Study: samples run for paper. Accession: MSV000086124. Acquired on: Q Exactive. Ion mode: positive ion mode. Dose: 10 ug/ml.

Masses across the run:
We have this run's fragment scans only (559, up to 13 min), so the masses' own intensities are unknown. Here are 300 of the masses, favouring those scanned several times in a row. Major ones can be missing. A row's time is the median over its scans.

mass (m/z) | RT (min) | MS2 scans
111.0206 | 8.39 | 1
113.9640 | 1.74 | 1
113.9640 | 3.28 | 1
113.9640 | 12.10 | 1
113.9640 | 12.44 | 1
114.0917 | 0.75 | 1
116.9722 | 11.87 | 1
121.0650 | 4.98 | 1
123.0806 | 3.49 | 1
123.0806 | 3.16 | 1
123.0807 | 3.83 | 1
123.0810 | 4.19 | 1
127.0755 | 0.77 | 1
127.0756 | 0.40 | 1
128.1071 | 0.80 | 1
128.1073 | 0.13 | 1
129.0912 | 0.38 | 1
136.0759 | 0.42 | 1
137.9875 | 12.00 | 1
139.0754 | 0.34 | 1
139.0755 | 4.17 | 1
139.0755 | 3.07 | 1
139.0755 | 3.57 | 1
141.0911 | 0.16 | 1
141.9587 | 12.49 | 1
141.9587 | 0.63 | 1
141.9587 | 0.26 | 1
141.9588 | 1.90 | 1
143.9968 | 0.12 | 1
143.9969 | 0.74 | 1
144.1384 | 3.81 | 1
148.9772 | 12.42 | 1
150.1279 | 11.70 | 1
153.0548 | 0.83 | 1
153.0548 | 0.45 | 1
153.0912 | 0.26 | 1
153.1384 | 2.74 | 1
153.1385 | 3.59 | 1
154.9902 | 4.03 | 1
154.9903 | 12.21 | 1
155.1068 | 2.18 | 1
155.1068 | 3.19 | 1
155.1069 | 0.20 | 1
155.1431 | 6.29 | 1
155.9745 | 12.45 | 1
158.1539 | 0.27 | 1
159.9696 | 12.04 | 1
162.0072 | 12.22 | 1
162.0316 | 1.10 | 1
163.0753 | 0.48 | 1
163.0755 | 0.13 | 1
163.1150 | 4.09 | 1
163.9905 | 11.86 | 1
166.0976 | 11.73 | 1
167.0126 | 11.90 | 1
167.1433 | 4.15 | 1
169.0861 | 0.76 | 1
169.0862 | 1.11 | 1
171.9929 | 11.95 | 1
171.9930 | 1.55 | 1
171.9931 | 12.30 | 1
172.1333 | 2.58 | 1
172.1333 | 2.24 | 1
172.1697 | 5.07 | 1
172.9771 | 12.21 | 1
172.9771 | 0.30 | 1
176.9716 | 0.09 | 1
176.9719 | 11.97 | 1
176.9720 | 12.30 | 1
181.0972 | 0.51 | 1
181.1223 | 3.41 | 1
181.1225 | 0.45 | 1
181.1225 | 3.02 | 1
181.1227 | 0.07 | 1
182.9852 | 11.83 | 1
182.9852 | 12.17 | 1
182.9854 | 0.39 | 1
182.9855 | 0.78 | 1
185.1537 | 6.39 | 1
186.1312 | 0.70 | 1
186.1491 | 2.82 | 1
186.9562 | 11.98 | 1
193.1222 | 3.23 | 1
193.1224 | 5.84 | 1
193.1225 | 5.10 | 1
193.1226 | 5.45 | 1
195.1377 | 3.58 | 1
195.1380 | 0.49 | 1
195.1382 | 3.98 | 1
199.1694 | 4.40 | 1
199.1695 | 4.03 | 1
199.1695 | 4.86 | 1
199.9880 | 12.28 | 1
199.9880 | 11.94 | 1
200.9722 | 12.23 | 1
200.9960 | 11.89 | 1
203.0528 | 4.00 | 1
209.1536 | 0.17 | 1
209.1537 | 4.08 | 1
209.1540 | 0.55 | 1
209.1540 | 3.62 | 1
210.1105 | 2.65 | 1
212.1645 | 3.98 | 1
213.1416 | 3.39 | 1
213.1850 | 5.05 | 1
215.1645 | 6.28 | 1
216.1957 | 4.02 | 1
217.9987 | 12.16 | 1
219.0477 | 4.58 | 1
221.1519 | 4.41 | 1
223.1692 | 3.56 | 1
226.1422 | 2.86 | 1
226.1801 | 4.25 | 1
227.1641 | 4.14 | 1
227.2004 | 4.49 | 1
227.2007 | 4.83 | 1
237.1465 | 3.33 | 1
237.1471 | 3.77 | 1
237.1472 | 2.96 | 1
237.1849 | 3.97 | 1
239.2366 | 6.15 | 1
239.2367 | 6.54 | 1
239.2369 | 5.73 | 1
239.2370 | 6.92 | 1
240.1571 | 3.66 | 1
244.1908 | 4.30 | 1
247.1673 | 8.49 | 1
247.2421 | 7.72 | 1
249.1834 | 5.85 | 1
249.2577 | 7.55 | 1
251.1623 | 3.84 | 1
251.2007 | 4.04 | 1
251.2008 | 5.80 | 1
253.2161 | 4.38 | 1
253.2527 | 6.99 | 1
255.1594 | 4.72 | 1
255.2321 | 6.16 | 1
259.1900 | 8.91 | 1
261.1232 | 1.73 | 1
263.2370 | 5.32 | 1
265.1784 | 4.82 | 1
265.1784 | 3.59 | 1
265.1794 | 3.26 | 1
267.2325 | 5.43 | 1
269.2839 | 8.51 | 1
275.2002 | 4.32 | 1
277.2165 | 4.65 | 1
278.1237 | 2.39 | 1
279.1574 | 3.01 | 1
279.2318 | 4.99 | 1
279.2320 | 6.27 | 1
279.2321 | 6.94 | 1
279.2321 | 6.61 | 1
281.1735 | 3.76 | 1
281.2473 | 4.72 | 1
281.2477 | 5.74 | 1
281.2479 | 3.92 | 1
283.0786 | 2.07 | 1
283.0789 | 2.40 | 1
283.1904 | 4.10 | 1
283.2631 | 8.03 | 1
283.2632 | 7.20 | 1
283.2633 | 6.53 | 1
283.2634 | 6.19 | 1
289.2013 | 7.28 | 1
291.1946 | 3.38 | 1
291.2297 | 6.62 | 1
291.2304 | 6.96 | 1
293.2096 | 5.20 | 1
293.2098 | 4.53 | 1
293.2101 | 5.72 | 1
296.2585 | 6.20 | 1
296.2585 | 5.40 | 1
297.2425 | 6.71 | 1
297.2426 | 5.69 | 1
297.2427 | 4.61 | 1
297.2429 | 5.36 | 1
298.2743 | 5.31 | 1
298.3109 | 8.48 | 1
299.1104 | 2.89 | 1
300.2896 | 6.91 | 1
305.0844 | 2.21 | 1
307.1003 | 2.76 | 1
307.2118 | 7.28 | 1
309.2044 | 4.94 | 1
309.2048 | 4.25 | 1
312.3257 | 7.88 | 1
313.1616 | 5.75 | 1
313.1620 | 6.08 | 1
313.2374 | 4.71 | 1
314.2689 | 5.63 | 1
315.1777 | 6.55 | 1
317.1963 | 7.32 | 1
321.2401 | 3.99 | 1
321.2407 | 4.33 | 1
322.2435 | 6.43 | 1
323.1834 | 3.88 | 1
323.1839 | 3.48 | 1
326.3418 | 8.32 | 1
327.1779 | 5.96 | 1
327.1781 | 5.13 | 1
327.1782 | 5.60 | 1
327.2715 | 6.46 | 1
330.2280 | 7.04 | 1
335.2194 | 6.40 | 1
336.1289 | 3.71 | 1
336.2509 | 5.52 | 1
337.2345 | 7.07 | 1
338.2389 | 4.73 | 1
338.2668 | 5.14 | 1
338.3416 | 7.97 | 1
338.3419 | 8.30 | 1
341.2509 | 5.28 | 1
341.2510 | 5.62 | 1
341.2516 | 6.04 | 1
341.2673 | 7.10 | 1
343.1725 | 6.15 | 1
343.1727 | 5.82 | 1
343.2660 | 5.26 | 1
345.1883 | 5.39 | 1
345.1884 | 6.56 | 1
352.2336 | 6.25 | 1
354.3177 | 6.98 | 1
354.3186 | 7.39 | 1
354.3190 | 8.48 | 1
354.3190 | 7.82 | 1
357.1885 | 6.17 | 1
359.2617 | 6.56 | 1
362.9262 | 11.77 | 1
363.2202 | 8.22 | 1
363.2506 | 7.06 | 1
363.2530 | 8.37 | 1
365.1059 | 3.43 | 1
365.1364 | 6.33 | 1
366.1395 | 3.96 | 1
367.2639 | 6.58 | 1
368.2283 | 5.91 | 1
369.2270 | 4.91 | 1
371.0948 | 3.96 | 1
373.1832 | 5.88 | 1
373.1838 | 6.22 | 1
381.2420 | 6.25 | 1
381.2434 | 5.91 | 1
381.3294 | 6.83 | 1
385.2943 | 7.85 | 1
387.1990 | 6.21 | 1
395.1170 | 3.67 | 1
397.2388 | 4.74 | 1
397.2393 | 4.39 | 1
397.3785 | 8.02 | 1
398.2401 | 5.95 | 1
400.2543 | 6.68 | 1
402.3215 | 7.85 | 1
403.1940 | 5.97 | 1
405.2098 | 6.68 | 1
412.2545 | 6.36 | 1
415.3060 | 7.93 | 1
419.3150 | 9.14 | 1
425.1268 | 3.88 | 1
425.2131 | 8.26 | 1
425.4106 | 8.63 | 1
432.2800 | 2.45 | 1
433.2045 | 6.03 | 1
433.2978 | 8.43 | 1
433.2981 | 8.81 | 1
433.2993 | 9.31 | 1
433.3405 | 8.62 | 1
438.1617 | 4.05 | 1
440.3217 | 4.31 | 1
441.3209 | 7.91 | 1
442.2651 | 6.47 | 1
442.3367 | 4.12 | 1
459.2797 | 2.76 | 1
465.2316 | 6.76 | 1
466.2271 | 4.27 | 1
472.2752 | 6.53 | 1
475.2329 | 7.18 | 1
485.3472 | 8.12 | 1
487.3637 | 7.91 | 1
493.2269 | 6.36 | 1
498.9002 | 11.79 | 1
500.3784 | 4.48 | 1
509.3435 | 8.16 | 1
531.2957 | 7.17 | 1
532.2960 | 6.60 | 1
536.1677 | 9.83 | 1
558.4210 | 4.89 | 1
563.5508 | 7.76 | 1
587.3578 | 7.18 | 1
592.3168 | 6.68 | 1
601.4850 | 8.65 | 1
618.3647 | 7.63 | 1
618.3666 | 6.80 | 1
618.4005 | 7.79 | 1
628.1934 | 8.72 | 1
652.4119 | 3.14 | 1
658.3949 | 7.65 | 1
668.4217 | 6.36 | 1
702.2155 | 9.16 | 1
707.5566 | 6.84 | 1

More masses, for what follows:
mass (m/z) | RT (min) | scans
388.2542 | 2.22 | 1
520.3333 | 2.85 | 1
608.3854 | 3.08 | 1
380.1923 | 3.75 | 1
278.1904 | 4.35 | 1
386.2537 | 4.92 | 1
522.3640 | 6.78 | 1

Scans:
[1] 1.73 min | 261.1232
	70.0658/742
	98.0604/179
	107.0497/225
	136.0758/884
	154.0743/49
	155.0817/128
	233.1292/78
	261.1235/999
[M+H]+ of cyclo(tyrosyl-prolyl) (C14H16N2O3); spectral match. O=C1C(Cc2ccc(O)cc2)N=C(O)C2CCCN12 Regioisomers cannot be ruled out by MS2. Compound class: Organic acids and derivatives > Carboxylic acids and derivatives.
Peak assignments: 70.0658 C4H8N+ pyrrolinium (proline/pyrrolidine immonium) | 98.0604 C5H8NO+ (C9H9NO2 lost) | 107.0497 C7H7O+ hydroxybenzyl | 136.0758 C8H10NO+ tyrosine immonium | 155.0817 C7H11N2O2+ (C7H6O lost) | 233.1292 C13H17N2O2+ (CO lost) | 261.1235 precursor

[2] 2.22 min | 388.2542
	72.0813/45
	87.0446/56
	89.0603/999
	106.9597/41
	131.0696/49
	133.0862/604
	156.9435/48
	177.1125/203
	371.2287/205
[M+NH4]+ of C16H34O9, probably Octaethylene glycol, OCCOCCOCCOCCOCCOCCOCCOCCO. Class: Organooxygen compounds.
Ranked candidates for C16H34O9 [M+NH4]+: 90% Octaethylene glycol, OCCOCCOCCOCCOCCOCCOCCOCCO | 10% not listed
Peak assignments: 87.0446 C4H7O2+ | 89.0603 C4H9O2+ | 133.0862 C6H13O3+ | 177.1125 C8H17O4+ | 371.2287 C16H35O9+ (NH3 lost)

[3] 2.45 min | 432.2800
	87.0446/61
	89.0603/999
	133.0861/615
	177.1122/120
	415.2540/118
[M+NH4]+ of C18H38O10, probably Nonaethylene glycol, OCCOCCOCCOCCOCCOCCOCCOCCOCCO. Class: Organooxygen compounds.
Ranked candidates for C18H38O10 [M+NH4]+: 88% Nonaethylene glycol, OCCOCCOCCOCCOCCOCCOCCOCCOCCO | 12% not listed
Peak assignments: 87.0446 C4H7O2+ | 89.0603 C4H9O2+ | 133.0861 C6H13O3+ | 177.1122 C8H17O4+ | 415.2540 C18H39O10+ (NH3 lost)

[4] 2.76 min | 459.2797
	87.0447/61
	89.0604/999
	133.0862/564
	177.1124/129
C20H42O11, seen as [M+H]+; assigned to decaethylene glycol, OCCOCCOCCOCCOCCOCCOCCOCCOCCOCCO. Class: Organooxygen compounds.
Ranked candidates for C20H42O11 [M+H]+: 92% decaethylene glycol, OCCOCCOCCOCCOCCOCCOCCOCCOCCOCCO | 8% not listed
Peak assignments: 87.0447 C4H7O2+ | 89.0604 C4H9O2+ | 133.0862 C6H13O3+ | 177.1124 C8H17O4+

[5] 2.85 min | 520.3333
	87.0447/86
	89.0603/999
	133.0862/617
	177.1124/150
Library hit: undecaethylene glycol; C22H46O12; [M+NH4]+; OCCOCCOCCOCCOCCOCCOCCOCCOCCOCCOCCO. Stereochemistry is not determined. (Organic oxygen compounds > Organooxygen compounds).
Peak assignments: 87.0447 C4H7O2+ | 89.0603 C4H9O2+ | 133.0862 C6H13O3+ | 177.1124 C8H17O4+

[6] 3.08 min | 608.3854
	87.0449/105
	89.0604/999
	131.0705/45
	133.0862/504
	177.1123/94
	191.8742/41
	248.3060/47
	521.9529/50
C26H54O14, seen as [M+NH4]+; assigned to HO-PEG13-OH, OCCOCCOCCOCCOCCOCCOCCOCCOCCOCCOCCOCCOCCO. Class: Organooxygen compounds.
Ranked candidates for C26H54O14 [M+NH4]+: 97% HO-PEG13-OH, OCCOCCOCCOCCOCCOCCOCCOCCOCCOCCOCCOCCOCCO | 3% not listed
Peak assignments: 87.0449 C4H7O2+ | 89.0604 C4H9O2+ | 131.0705 C6H11O3+ | 133.0862 C6H13O3+ | 177.1123 C8H17O4+

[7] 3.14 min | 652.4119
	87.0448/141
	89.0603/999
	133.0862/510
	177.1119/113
[M+NH4]+ of C28H58O15, probably HO-PEG14-OH, OCCOCCOCCOCCOCCOCCOCCOCCOCCOCCOCCOCCOCCOCCO. Class: Organooxygen compounds.
Ranked candidates for C28H58O15 [M+NH4]+: 85% HO-PEG14-OH, OCCOCCOCCOCCOCCOCCOCCOCCOCCOCCOCCOCCOCCOCCO | 15% not listed
Peak assignments: 87.0448 C4H7O2+ | 89.0603 C4H9O2+ | 133.0862 C6H13O3+ | 177.1119 C8H17O4+

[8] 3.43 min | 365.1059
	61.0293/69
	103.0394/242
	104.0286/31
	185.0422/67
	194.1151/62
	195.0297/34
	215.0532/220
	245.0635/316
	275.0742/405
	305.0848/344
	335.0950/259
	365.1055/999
Likely Melibiose, OCC1OC(OCC2OC(O)C(O)C(O)C2O)C(O)C(O)C1O or a close isomer (C12H22O11, [M+Na]+). Class: Organooxygen compounds.
Ranked candidates for C12H22O11 [M+Na]+: 16% Melibiose, OCC1OC(OCC2OC(O)C(O)C(O)C2O)C(O)C(O)C1O | 9% CC(=O)OCOCOCOCOCOCOCOCOC(C)=O | 75% not listed
Peak assignments: 61.0293 C2H5O2+ | 103.0394 C4H7O3+ | 185.0422 C6H10NaO5+ (C6H12O6 lost) | 195.0297 C9H7O5+ | 215.0532 C7H12NaO6+ (C5H10O5 lost) | 245.0635 C8H14NaO7+ (C4H8O4 lost) | 275.0742 C9H16NaO8+ (C3H6O3 lost) | 305.0848 C10H18NaO9+ (C2H4O2 lost) | 335.0950 C11H20NaO10+ (CH2O lost) | 365.1055 precursor

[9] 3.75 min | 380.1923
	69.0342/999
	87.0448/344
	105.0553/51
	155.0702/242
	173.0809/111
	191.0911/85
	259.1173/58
[M+NH4]+ of C16H26O9, probably CC(O)CC(=O)OC(C)CC(=O)OC(C)CC(=O)OC(C)CC(=O)O. Class: Carboxylic acids and derivatives.
Ranked candidates for C16H26O9 [M+NH4]+: 78% CC(O)CC(=O)OC(C)CC(=O)OC(C)CC(=O)OC(C)CC(=O)O | 22% not listed
Peak assignments: 69.0342 C4H5O+ | 87.0448 C4H7O2+ | 105.0553 C4H9O3+ | 155.0702 C8H11O3+ | 173.0809 C8H13O4+

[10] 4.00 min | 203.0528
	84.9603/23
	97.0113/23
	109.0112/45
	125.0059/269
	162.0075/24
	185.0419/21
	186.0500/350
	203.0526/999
[M+H]+ of C12H10OS; best candidate, uncertain: Diphenylsulfoxide, [O-][S+](c1ccccc1)c1ccccc1. Class: Benzene and substituted derivatives.
Ranked candidates for C12H10OS [M+H]+: 64% Diphenylsulfoxide, [O-][S+](c1ccccc1)c1ccccc1 | 36% not listed
Peak assignments: 97.0113 C5H5S+ (C7H6O lost) | 109.0112 C6H5S+ (C6H6O lost) | 125.0059 C6H5OS+ (C6H6 lost) | 185.0419 C12H9S+ (H2O lost) | 186.0500 C12H10S+• | 203.0526 precursor

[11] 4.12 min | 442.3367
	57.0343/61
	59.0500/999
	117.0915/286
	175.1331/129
[M+NH4]+ of C21H44O8, probably PPG (7), CC(O)COC(C)COC(C)COC(C)COC(C)COC(C)COC(C)CO. Class: Organooxygen compounds.
Ranked candidates for C21H44O8 [M+NH4]+: 86% PPG (7), CC(O)COC(C)COC(C)COC(C)COC(C)COC(C)COC(C)CO | 3% CC(O)COCC(C)OCC(C)OCC(C)OCC(C)OCC(C)OCC(C)O | 11% not listed
Peak assignments: 57.0343 C3H5O+ | 59.0500 C3H7O+ | 117.0915 C6H13O2+ | 175.1331 C9H19O3+

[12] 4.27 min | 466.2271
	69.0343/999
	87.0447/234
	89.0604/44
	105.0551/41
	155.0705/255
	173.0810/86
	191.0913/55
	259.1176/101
[M+NH4]+ of C20H32O11; best candidate, uncertain: CC(O)CC(=O)OC(C)CC(=O)OC(C)CC(=O)OC(C)CC(=O)OC(C)CC(=O)O. Class: Carboxylic acids and derivatives.
Ranked candidates for C20H32O11 [M+NH4]+: 68% CC(O)CC(=O)OC(C)CC(=O)OC(C)CC(=O)OC(C)CC(=O)OC(C)CC(=O)O | 32% not listed
Peak assignments: 69.0343 C4H5O+ | 87.0447 C4H7O2+ | 89.0604 C4H9O2+ | 105.0551 C4H9O3+ | 155.0705 C8H11O3+ | 173.0810 C8H13O4+ | 191.0913 C8H15O5+

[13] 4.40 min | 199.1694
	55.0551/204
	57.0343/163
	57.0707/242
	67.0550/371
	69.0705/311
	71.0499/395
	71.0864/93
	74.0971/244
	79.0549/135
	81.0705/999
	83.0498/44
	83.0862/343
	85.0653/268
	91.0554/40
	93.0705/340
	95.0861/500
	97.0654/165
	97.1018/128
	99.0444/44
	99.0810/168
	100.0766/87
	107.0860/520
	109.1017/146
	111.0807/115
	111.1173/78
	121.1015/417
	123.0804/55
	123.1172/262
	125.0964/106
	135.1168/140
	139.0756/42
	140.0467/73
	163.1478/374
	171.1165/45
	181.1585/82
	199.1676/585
Neutral formula C12H24O3 ([M+H-H2O]+); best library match 12-Hydroxy lauric acid, SMILES O=C(O)CCCCCCCCCCCO. In shorthand, FA 12:0;O. Could also be 3-hydroxylauric acid. (Organic acids and derivatives / Hydroxy acids and derivatives).
Peak assignments: 55.0551 C4H7+ (C8H16O2 lost) | 57.0343 C3H5O+ (C9H18O lost) | 57.0707 C4H9+ (C8H14O2 lost) | 67.0550 C5H7+ (C7H16O2 lost) | 69.0705 C5H9+ (C7H14O2 lost) | 71.0499 C4H7O+ (C8H16O lost) | 71.0864 C5H11+ (C7H12O2 lost) | 79.0549 C6H7+ | 81.0705 C6H9+ (C6H14O2 lost) | 83.0498 C5H7O+ (C7H16O lost) | 83.0862 C6H11+ (C6H12O2 lost) | 85.0653 C5H9O+ (C7H14O lost) | 93.0705 C7H9+ | 95.0861 C7H11+ (C5H12O2 lost) | 97.0654 C6H9O+ (C6H14O lost) | 97.1018 C7H13+ (C5H10O2 lost) | 99.0810 C6H11O+ (C6H12O lost) | 107.0860 C8H11+ | 109.1017 C8H13+ (C4H10O2 lost) | 111.0807 C7H11O+ (C5H12O lost) | 111.1173 C8H15+ (C4H8O2 lost) | 121.1015 C9H13+ | 123.1172 C9H15+ (C3H8O2 lost) | 125.0964 C8H13O+ (C4H10O lost) | 135.1168 C10H15+ | 163.1478 C12H19+ (2 H2O lost) | 181.1585 C12H21O+ (H2O lost)

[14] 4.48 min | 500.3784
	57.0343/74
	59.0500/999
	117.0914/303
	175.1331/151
[M+NH4]+ of C24H50O9, probably PPG (8), CC(O)COC(C)COC(C)COC(C)COC(C)COC(C)COC(C)COC(C)CO. Class: Organooxygen compounds.
Ranked candidates for C24H50O9 [M+NH4]+: 72% PPG (8), CC(O)COC(C)COC(C)COC(C)COC(C)COC(C)COC(C)COC(C)CO | 6% CC(O)COC(C)COC(C)COC(C)COCC(C)OCC(C)OCC(C)OCC(C)O | 22% not listed
Peak assignments: 57.0343 C3H5O+ | 59.0500 C3H7O+ | 117.0914 C6H13O2+ | 175.1331 C9H19O3+

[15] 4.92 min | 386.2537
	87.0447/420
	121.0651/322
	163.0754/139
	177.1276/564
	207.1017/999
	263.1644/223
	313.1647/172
[M+NH4]+ of C20H32O6, probably Cc1cc(CCC(=O)OCCOCCOCCO)cc(C(C)(C)C)c1O. Class: Benzene and substituted derivatives.
Ranked candidates for C20H32O6 [M+NH4]+: 80% Cc1cc(CCC(=O)OCCOCCOCCO)cc(C(C)(C)C)c1O | 20% not listed
Peak assignments: 87.0447 C4H7O2+ | 121.0651 C8H9O+ | 163.0754 C10H11O2+ | 177.1276 C12H17O+ | 207.1017 C12H15O3+ | 313.1647 C16H25O6+ (C4H11N lost)

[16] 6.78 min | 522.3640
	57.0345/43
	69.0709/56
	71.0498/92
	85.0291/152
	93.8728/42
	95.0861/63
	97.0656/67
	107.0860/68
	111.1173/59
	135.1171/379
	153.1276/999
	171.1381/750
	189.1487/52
Likely Rha-C10-C10, CCCCCCCC(CC(=O)O)OC(=O)CC(CCCCCCC)OC1OC(C)C(O)C(O)C1O or a close isomer (C26H48O9, [M+NH4]+). Class: Fatty Acyls.
Peak assignments: 57.0345 C3H5O+ | 69.0709 C5H9+ | 71.0498 C4H7O+ | 85.0291 C4H5O2+ | 95.0861 C7H11+ | 97.0656 C6H9O+ | 107.0860 C8H11+ | 111.1173 C8H15+ | 135.1171 C10H15+ | 153.1276 C10H17O+ | 171.1381 C10H19O2+ | 189.1487 C10H21O3+

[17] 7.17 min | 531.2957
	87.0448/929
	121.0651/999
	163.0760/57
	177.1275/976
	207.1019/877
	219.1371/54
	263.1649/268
[M+H]+ of C30H42O8, probably Cc1cc(CCC(=O)OCCOCCOCCOC(=O)CCc2cc(C)c(O)c(C(C)(C)C)c2)ccc1O. Class: Benzene and substituted derivatives.
Ranked candidates for C30H42O8 [M+H]+: 72% Cc1cc(CCC(=O)OCCOCCOCCOC(=O)CCc2cc(C)c(O)c(C(C)(C)C)c2)ccc1O | 28% not listed
Peak assignments: 87.0448 C4H7O2+ | 121.0651 C8H9O+ | 163.0760 C10H11O2+ | 177.1275 C12H17O+ | 207.1019 C12H15O3+ | 263.1649 C16H23O3+

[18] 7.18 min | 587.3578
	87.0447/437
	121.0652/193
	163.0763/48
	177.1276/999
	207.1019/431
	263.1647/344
C34H50O8, [M+H]+, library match (level 2). SMILES Cc1cc(CCC(=O)OCCOCCOCCOC(=O)CCc2cc(C)c(O)c(C(C)(C)C)c2)cc(C(C)(C)C)c1O.
Peak assignments: 87.0447 C4H7O2+ | 121.0652 C8H9O+ | 163.0763 C10H11O2+ | 177.1276 C12H17O+ | 207.1019 C12H15O3+ | 263.1647 C16H23O3+

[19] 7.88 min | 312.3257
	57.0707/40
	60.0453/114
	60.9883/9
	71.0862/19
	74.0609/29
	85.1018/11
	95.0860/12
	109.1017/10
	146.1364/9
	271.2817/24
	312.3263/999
Tentatively N-octadecylacetamide, CCCCCCCCCCCCCCCCCCNC(C)=O or a related isomer (C20H41NO, [M+H]+).
Peak assignments: 57.0707 C4H9+ | 60.0453 C2H6NO+ | 71.0862 C5H11+ | 74.0609 C3H8NO+ | 85.1018 C6H13+ | 95.0860 C7H11+ | 109.1017 C8H13+ | 312.3263 precursor

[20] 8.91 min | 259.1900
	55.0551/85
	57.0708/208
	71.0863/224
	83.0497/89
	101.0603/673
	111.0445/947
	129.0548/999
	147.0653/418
Likely Mono(2-ethylhexyl) adipate, CCCCC(CC)COC(=O)CCCCC(=O)O or a close isomer (C14H26O4, [M+H]+). Class: Fatty Acyls.
Ranked candidates for C14H26O4 [M+H]+: 40% Mono(2-ethylhexyl) adipate, CCCCC(CC)COC(=O)CCCCC(=O)O | 4% Diisobutyl adipate, CC(C)COC(=O)CCCCC(=O)OCC(C)C | 56% not listed
Peak assignments: 55.0551 C4H7+ | 57.0708 C4H9+ | 71.0863 C5H11+ (C9H16O4 lost) | 83.0497 C5H7O+ (C9H20O3 lost) | 101.0603 C5H9O2+ (C9H18O2 lost) | 111.0445 C6H7O2+ | 129.0548 C6H9O3+ (C8H18O lost) | 147.0653 C6H11O4+ (C8H16 lost)

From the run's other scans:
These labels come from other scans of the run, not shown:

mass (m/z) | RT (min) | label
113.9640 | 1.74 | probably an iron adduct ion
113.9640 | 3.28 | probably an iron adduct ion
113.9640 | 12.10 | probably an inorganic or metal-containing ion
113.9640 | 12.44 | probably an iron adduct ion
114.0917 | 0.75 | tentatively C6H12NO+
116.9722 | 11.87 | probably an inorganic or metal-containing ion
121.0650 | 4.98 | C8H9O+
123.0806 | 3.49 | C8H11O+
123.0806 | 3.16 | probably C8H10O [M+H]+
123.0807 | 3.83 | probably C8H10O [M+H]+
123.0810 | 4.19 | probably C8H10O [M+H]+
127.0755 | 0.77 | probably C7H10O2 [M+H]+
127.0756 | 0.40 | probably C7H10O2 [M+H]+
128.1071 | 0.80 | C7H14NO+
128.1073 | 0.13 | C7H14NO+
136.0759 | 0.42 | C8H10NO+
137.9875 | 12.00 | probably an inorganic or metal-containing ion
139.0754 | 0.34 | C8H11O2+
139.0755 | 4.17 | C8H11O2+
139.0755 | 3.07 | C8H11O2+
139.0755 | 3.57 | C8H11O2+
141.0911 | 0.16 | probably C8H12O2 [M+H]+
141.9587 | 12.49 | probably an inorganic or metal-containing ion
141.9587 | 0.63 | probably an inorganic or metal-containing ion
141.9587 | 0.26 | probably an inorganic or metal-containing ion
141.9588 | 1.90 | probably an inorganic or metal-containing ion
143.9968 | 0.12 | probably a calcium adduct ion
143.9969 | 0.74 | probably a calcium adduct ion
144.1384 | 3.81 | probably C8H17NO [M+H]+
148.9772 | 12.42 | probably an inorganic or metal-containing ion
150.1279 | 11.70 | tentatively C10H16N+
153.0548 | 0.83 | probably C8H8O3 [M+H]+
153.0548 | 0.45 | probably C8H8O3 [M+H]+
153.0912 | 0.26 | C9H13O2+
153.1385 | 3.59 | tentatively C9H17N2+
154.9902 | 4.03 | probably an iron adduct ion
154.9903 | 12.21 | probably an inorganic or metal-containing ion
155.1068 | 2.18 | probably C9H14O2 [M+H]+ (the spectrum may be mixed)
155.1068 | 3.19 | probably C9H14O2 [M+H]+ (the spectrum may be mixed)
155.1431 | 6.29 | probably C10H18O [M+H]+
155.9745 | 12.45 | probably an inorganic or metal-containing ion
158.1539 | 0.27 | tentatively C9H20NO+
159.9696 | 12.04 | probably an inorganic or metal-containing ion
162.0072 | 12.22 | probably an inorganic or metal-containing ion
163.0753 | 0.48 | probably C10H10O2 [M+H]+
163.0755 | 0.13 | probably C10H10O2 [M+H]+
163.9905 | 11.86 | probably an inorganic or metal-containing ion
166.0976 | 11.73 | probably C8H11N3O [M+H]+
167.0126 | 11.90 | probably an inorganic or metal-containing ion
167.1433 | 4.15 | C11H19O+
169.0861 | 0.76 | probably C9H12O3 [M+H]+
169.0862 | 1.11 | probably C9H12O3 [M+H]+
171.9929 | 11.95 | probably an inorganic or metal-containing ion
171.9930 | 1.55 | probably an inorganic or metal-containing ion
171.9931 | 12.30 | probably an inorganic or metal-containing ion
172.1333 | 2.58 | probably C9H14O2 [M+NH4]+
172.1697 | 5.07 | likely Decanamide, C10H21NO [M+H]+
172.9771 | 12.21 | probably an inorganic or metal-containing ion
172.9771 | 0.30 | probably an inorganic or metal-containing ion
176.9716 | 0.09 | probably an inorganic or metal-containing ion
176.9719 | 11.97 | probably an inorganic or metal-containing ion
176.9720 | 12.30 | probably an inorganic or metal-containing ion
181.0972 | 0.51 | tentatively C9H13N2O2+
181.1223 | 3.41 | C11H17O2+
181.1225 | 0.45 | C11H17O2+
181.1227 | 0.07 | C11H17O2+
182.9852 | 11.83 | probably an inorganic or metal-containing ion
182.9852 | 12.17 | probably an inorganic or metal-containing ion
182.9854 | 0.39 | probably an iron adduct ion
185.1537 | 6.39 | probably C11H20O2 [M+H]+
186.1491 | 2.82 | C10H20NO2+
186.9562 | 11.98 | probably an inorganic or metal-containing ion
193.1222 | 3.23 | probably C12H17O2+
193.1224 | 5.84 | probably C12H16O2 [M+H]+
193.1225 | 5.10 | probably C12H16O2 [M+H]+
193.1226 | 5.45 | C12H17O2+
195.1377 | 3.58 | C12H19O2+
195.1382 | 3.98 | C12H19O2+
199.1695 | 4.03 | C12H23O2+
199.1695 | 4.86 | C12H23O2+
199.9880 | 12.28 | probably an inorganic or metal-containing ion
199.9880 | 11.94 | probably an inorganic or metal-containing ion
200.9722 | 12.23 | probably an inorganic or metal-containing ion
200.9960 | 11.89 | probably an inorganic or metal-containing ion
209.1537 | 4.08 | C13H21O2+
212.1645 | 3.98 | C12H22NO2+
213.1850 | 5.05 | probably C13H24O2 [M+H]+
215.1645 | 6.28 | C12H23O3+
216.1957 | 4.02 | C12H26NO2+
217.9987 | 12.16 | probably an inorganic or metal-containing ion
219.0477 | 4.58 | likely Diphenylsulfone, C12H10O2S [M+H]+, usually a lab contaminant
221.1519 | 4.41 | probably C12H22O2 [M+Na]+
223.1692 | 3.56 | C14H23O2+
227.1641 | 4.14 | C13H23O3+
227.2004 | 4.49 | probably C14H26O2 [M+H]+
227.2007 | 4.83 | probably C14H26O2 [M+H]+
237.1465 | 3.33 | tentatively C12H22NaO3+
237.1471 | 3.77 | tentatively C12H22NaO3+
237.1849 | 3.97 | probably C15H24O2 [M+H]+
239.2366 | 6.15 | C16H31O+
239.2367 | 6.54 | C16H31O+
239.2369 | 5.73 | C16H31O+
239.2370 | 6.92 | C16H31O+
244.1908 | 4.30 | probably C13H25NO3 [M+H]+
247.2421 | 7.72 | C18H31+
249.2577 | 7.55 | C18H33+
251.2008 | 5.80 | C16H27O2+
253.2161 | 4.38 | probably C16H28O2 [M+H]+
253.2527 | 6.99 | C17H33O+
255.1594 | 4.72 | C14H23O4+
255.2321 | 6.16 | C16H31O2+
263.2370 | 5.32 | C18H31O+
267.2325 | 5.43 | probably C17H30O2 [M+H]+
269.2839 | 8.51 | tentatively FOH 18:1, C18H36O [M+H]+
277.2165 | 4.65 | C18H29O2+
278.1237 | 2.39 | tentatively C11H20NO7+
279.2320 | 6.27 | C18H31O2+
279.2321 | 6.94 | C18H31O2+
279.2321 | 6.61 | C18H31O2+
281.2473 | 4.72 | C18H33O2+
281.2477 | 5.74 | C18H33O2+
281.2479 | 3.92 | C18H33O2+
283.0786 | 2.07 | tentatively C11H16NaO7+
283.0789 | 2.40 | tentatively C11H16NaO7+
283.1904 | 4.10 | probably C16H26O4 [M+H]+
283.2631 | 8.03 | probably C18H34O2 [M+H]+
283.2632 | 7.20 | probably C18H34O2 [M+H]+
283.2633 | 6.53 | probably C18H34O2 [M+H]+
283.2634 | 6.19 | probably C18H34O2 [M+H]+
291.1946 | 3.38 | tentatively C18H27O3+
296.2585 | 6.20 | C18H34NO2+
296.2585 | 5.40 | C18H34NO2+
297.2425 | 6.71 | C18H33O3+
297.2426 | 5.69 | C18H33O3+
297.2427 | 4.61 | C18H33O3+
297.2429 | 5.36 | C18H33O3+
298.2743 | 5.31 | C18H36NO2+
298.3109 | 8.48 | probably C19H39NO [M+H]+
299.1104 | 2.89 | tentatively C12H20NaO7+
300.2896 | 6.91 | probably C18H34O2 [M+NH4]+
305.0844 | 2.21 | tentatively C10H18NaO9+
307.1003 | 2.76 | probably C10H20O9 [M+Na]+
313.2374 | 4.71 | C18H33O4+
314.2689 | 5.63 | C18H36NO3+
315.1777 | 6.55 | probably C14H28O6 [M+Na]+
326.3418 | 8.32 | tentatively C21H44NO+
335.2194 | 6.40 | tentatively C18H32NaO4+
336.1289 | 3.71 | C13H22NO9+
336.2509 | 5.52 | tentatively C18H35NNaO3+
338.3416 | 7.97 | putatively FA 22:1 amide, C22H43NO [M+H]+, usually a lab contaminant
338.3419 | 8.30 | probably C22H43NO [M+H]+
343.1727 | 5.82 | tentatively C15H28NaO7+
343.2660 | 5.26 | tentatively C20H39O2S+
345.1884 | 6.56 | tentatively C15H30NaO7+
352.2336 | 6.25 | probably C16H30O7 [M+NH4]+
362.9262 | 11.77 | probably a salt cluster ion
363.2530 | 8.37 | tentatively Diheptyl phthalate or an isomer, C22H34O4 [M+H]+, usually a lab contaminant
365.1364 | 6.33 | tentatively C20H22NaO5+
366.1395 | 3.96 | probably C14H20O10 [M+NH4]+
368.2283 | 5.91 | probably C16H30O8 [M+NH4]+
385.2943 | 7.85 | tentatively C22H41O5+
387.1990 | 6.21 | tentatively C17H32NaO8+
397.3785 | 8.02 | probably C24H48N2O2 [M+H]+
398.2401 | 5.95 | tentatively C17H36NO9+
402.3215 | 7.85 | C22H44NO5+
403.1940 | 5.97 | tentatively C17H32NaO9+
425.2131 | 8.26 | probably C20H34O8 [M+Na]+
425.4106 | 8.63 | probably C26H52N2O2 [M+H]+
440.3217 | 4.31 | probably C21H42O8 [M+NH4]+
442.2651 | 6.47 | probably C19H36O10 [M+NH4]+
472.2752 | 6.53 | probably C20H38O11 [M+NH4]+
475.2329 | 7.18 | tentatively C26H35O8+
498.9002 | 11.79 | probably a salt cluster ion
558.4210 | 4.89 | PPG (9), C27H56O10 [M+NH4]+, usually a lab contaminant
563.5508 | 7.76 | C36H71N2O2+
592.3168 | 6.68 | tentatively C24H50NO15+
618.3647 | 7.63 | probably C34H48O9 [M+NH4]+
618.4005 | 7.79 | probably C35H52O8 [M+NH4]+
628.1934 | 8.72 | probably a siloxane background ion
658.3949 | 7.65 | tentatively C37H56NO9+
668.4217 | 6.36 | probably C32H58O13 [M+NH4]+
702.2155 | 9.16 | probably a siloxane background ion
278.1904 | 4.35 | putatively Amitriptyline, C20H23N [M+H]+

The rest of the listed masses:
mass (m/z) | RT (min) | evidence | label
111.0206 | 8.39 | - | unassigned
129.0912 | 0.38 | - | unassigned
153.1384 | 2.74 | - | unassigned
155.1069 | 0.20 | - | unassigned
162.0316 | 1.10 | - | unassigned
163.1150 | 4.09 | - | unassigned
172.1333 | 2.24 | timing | probably [M+NH4]+ of the molecule that gives 155.1068 (C9H14O2)
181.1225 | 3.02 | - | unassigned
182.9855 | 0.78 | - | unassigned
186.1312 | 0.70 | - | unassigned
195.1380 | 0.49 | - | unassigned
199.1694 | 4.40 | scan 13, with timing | putatively 12-Hydroxy lauric acid or an isomer, C12H24O3 [M+H-H2O]+, though it may just be [M+H]+ of the molecule that gives 221.1519 (C12H22O2)
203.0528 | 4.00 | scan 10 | tentatively Diphenylsulfoxide, C12H10OS [M+H]+, usually a lab contaminant
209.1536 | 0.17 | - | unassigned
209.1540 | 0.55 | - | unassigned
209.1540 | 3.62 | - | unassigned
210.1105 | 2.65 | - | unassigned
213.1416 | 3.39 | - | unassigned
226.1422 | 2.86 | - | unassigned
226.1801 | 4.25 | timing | probably [M+H-H2O]+ of the molecule that gives 244.1908 (C13H25NO3)
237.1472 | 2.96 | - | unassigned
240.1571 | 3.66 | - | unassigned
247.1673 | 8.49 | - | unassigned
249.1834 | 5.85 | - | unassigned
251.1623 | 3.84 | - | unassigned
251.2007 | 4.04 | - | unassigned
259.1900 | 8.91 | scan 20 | likely Mono(2-ethylhexyl) adipate or an isomer, C14H26O4 [M+H]+, usually a lab contaminant
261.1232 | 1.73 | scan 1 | putatively cyclo(tyrosyl-prolyl), C14H16N2O3 [M+H]+
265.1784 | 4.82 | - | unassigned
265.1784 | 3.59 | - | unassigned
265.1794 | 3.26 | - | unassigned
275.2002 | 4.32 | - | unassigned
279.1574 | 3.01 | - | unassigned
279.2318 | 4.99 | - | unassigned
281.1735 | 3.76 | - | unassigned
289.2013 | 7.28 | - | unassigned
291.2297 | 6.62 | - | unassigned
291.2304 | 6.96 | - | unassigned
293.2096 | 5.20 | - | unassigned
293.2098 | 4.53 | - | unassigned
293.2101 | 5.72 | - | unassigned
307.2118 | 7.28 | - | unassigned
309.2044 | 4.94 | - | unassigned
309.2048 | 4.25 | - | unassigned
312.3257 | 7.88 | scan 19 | tentatively N-octadecylacetamide or an isomer, C20H41NO [M+H]+
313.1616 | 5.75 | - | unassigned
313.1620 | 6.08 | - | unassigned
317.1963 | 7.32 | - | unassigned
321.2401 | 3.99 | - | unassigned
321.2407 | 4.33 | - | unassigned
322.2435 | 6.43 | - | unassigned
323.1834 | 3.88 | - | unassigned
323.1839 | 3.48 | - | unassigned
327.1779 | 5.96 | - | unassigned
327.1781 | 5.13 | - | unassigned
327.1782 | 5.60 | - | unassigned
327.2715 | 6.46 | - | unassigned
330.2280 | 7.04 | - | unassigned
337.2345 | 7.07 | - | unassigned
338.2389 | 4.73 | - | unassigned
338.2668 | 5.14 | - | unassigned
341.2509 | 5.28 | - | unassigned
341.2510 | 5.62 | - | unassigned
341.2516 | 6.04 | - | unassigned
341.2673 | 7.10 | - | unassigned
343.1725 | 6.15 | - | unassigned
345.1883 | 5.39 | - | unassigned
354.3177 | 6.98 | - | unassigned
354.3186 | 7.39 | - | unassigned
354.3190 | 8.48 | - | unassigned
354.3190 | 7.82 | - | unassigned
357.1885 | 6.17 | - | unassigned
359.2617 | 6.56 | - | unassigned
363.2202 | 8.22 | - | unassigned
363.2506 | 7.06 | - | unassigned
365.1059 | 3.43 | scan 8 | likely Melibiose or an isomer, C12H22O11 [M+Na]+
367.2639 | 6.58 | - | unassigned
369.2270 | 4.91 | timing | probably [M+H]+ of the molecule that gives 386.2537 (likely Cc1cc(CCC(=O)OCCOCCOCCO)cc(C(C)(C)C)c1O), usually a lab contaminant
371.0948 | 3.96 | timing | probably [M+Na]+ of the molecule that gives 366.1395 (C14H20O10)
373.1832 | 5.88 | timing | probably [M+Na]+ of the molecule that gives 368.2283 (C16H30O8)
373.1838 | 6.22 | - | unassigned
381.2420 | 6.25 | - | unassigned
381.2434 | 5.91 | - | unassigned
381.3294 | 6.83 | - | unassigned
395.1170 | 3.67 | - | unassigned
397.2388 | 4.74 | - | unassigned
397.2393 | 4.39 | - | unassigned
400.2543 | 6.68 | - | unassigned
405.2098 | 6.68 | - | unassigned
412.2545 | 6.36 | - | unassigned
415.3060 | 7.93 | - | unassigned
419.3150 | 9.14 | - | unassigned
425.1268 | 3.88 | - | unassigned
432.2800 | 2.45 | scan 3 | likely Nonaethylene glycol, C18H38O10 [M+NH4]+, usually a lab contaminant
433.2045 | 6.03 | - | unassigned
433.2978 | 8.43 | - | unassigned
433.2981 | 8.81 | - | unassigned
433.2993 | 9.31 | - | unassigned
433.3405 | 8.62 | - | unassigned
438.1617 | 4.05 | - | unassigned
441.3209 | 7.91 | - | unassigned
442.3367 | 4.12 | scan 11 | likely PPG (7), C21H44O8 [M+NH4]+, usually a lab contaminant
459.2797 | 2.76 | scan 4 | decaethylene glycol, C20H42O11 [M+H]+, usually a lab contaminant
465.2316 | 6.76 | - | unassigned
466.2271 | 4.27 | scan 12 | tentatively CC(O)CC(=O)OC(C)CC(=O)OC(C)CC(=O)OC(C)CC(=O)OC(C)CC(=O)O, C20H32O11 [M+NH4]+
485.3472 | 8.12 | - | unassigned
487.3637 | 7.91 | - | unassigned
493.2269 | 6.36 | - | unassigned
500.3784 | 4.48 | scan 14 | likely PPG (8), C24H50O9 [M+NH4]+, usually a lab contaminant
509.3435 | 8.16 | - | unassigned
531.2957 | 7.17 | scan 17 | likely Cc1cc(CCC(=O)OCCOCCOCCOC(=O)CCc2cc(C)c(O)c(C(C)(C)C)c2)ccc1O, C30H42O8 [M+H]+, usually a lab contaminant
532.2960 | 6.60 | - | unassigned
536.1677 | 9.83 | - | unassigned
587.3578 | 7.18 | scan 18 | putatively Cc1cc(CCC(=O)OCCOCCOCCOC(=O)CCc2cc(C)c(O)c(C(C)(C)C)c2)cc(C(C)(C)C)c1O, C34H50O8 [M+H]+, usually a lab contaminant
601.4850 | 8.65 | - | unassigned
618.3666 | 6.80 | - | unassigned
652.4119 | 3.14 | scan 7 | likely HO-PEG14-OH, C28H58O15 [M+NH4]+, usually a lab contaminant
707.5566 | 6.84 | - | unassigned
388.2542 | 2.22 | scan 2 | likely Octaethylene glycol, C16H34O9 [M+NH4]+, usually a lab contaminant
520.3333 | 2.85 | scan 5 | putatively undecaethylene glycol, C22H46O12 [M+NH4]+, usually a lab contaminant
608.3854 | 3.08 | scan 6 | HO-PEG13-OH, C26H54O14 [M+NH4]+, usually a lab contaminant
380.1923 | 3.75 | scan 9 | likely CC(O)CC(=O)OC(C)CC(=O)OC(C)CC(=O)OC(C)CC(=O)O, C16H26O9 [M+NH4]+
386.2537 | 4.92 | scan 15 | likely Cc1cc(CCC(=O)OCCOCCOCCO)cc(C(C)(C)C)c1O, C20H32O6 [M+NH4]+, usually a lab contaminant
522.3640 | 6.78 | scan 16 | likely Rha-C10-C10 or an isomer, C26H48O9 [M+NH4]+

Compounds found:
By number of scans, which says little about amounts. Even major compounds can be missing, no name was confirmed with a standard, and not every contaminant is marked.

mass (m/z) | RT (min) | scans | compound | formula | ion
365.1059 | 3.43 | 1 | likely Melibiose or an isomer | C12H22O11 | [M+Na]+
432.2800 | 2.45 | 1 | likely Nonaethylene glycol, usually a lab contaminant | C18H38O10 | [M+NH4]+
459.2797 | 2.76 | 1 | decaethylene glycol, usually a lab contaminant | C20H42O11 | [M+H]+
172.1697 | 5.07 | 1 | likely Decanamide | C10H21NO | [M+H]+
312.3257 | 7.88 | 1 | tentatively N-octadecylacetamide or an isomer | C20H41NO | [M+H]+
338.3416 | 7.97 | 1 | putatively FA 22:1 amide, usually a lab contaminant | C22H43NO | [M+H]+
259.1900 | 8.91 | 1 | likely Mono(2-ethylhexyl) adipate or an isomer, usually a lab contaminant | C14H26O4 | [M+H]+
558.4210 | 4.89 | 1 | PPG (9), usually a lab contaminant | C27H56O10 | [M+NH4]+
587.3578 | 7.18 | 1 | putatively Cc1cc(CCC(=O)OCCOCCOCCOC(=O)CCc2cc(C)c(O)c(C(C)(C)C)c2)cc(C(C)(C)C)c1O, usually a lab contaminant | C34H50O8 | [M+H]+
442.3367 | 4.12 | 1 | likely PPG (7), usually a lab contaminant | C21H44O8 | [M+NH4]+
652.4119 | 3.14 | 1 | likely HO-PEG14-OH, usually a lab contaminant | C28H58O15 | [M+NH4]+
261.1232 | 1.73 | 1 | putatively cyclo(tyrosyl-prolyl) | C14H16N2O3 | [M+H]+
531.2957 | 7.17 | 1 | likely Cc1cc(CCC(=O)OCCOCCOCCOC(=O)CCc2cc(C)c(O)c(C(C)(C)C)c2)ccc1O, usually a lab contaminant | C30H42O8 | [M+H]+
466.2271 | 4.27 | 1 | tentatively CC(O)CC(=O)OC(C)CC(=O)OC(C)CC(=O)OC(C)CC(=O)OC(C)CC(=O)O | C20H32O11 | [M+NH4]+
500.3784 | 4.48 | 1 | likely PPG (8), usually a lab contaminant | C24H50O9 | [M+NH4]+
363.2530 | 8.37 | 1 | tentatively Diheptyl phthalate or an isomer, usually a lab contaminant | C22H34O4 | [M+H]+
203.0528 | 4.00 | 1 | tentatively Diphenylsulfoxide, usually a lab contaminant | C12H10OS | [M+H]+
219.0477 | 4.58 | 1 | likely Diphenylsulfone, usually a lab contaminant | C12H10O2S | [M+H]+
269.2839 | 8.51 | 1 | tentatively FOH 18:1 | C18H36O | [M+H]+
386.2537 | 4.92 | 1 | likely Cc1cc(CCC(=O)OCCOCCOCCO)cc(C(C)(C)C)c1O, usually a lab contaminant | C20H32O6 | [M+NH4]+
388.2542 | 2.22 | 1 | likely Octaethylene glycol, usually a lab contaminant | C16H34O9 | [M+NH4]+
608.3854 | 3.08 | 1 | HO-PEG13-OH, usually a lab contaminant | C26H54O14 | [M+NH4]+
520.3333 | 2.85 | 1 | putatively undecaethylene glycol, usually a lab contaminant | C22H46O12 | [M+NH4]+
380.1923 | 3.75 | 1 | likely CC(O)CC(=O)OC(C)CC(=O)OC(C)CC(=O)OC(C)CC(=O)O | C16H26O9 | [M+NH4]+
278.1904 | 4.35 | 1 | putatively Amitriptyline | C20H23N | [M+H]+
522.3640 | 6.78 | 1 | likely Rha-C10-C10 or an isomer | C26H48O9 | [M+NH4]+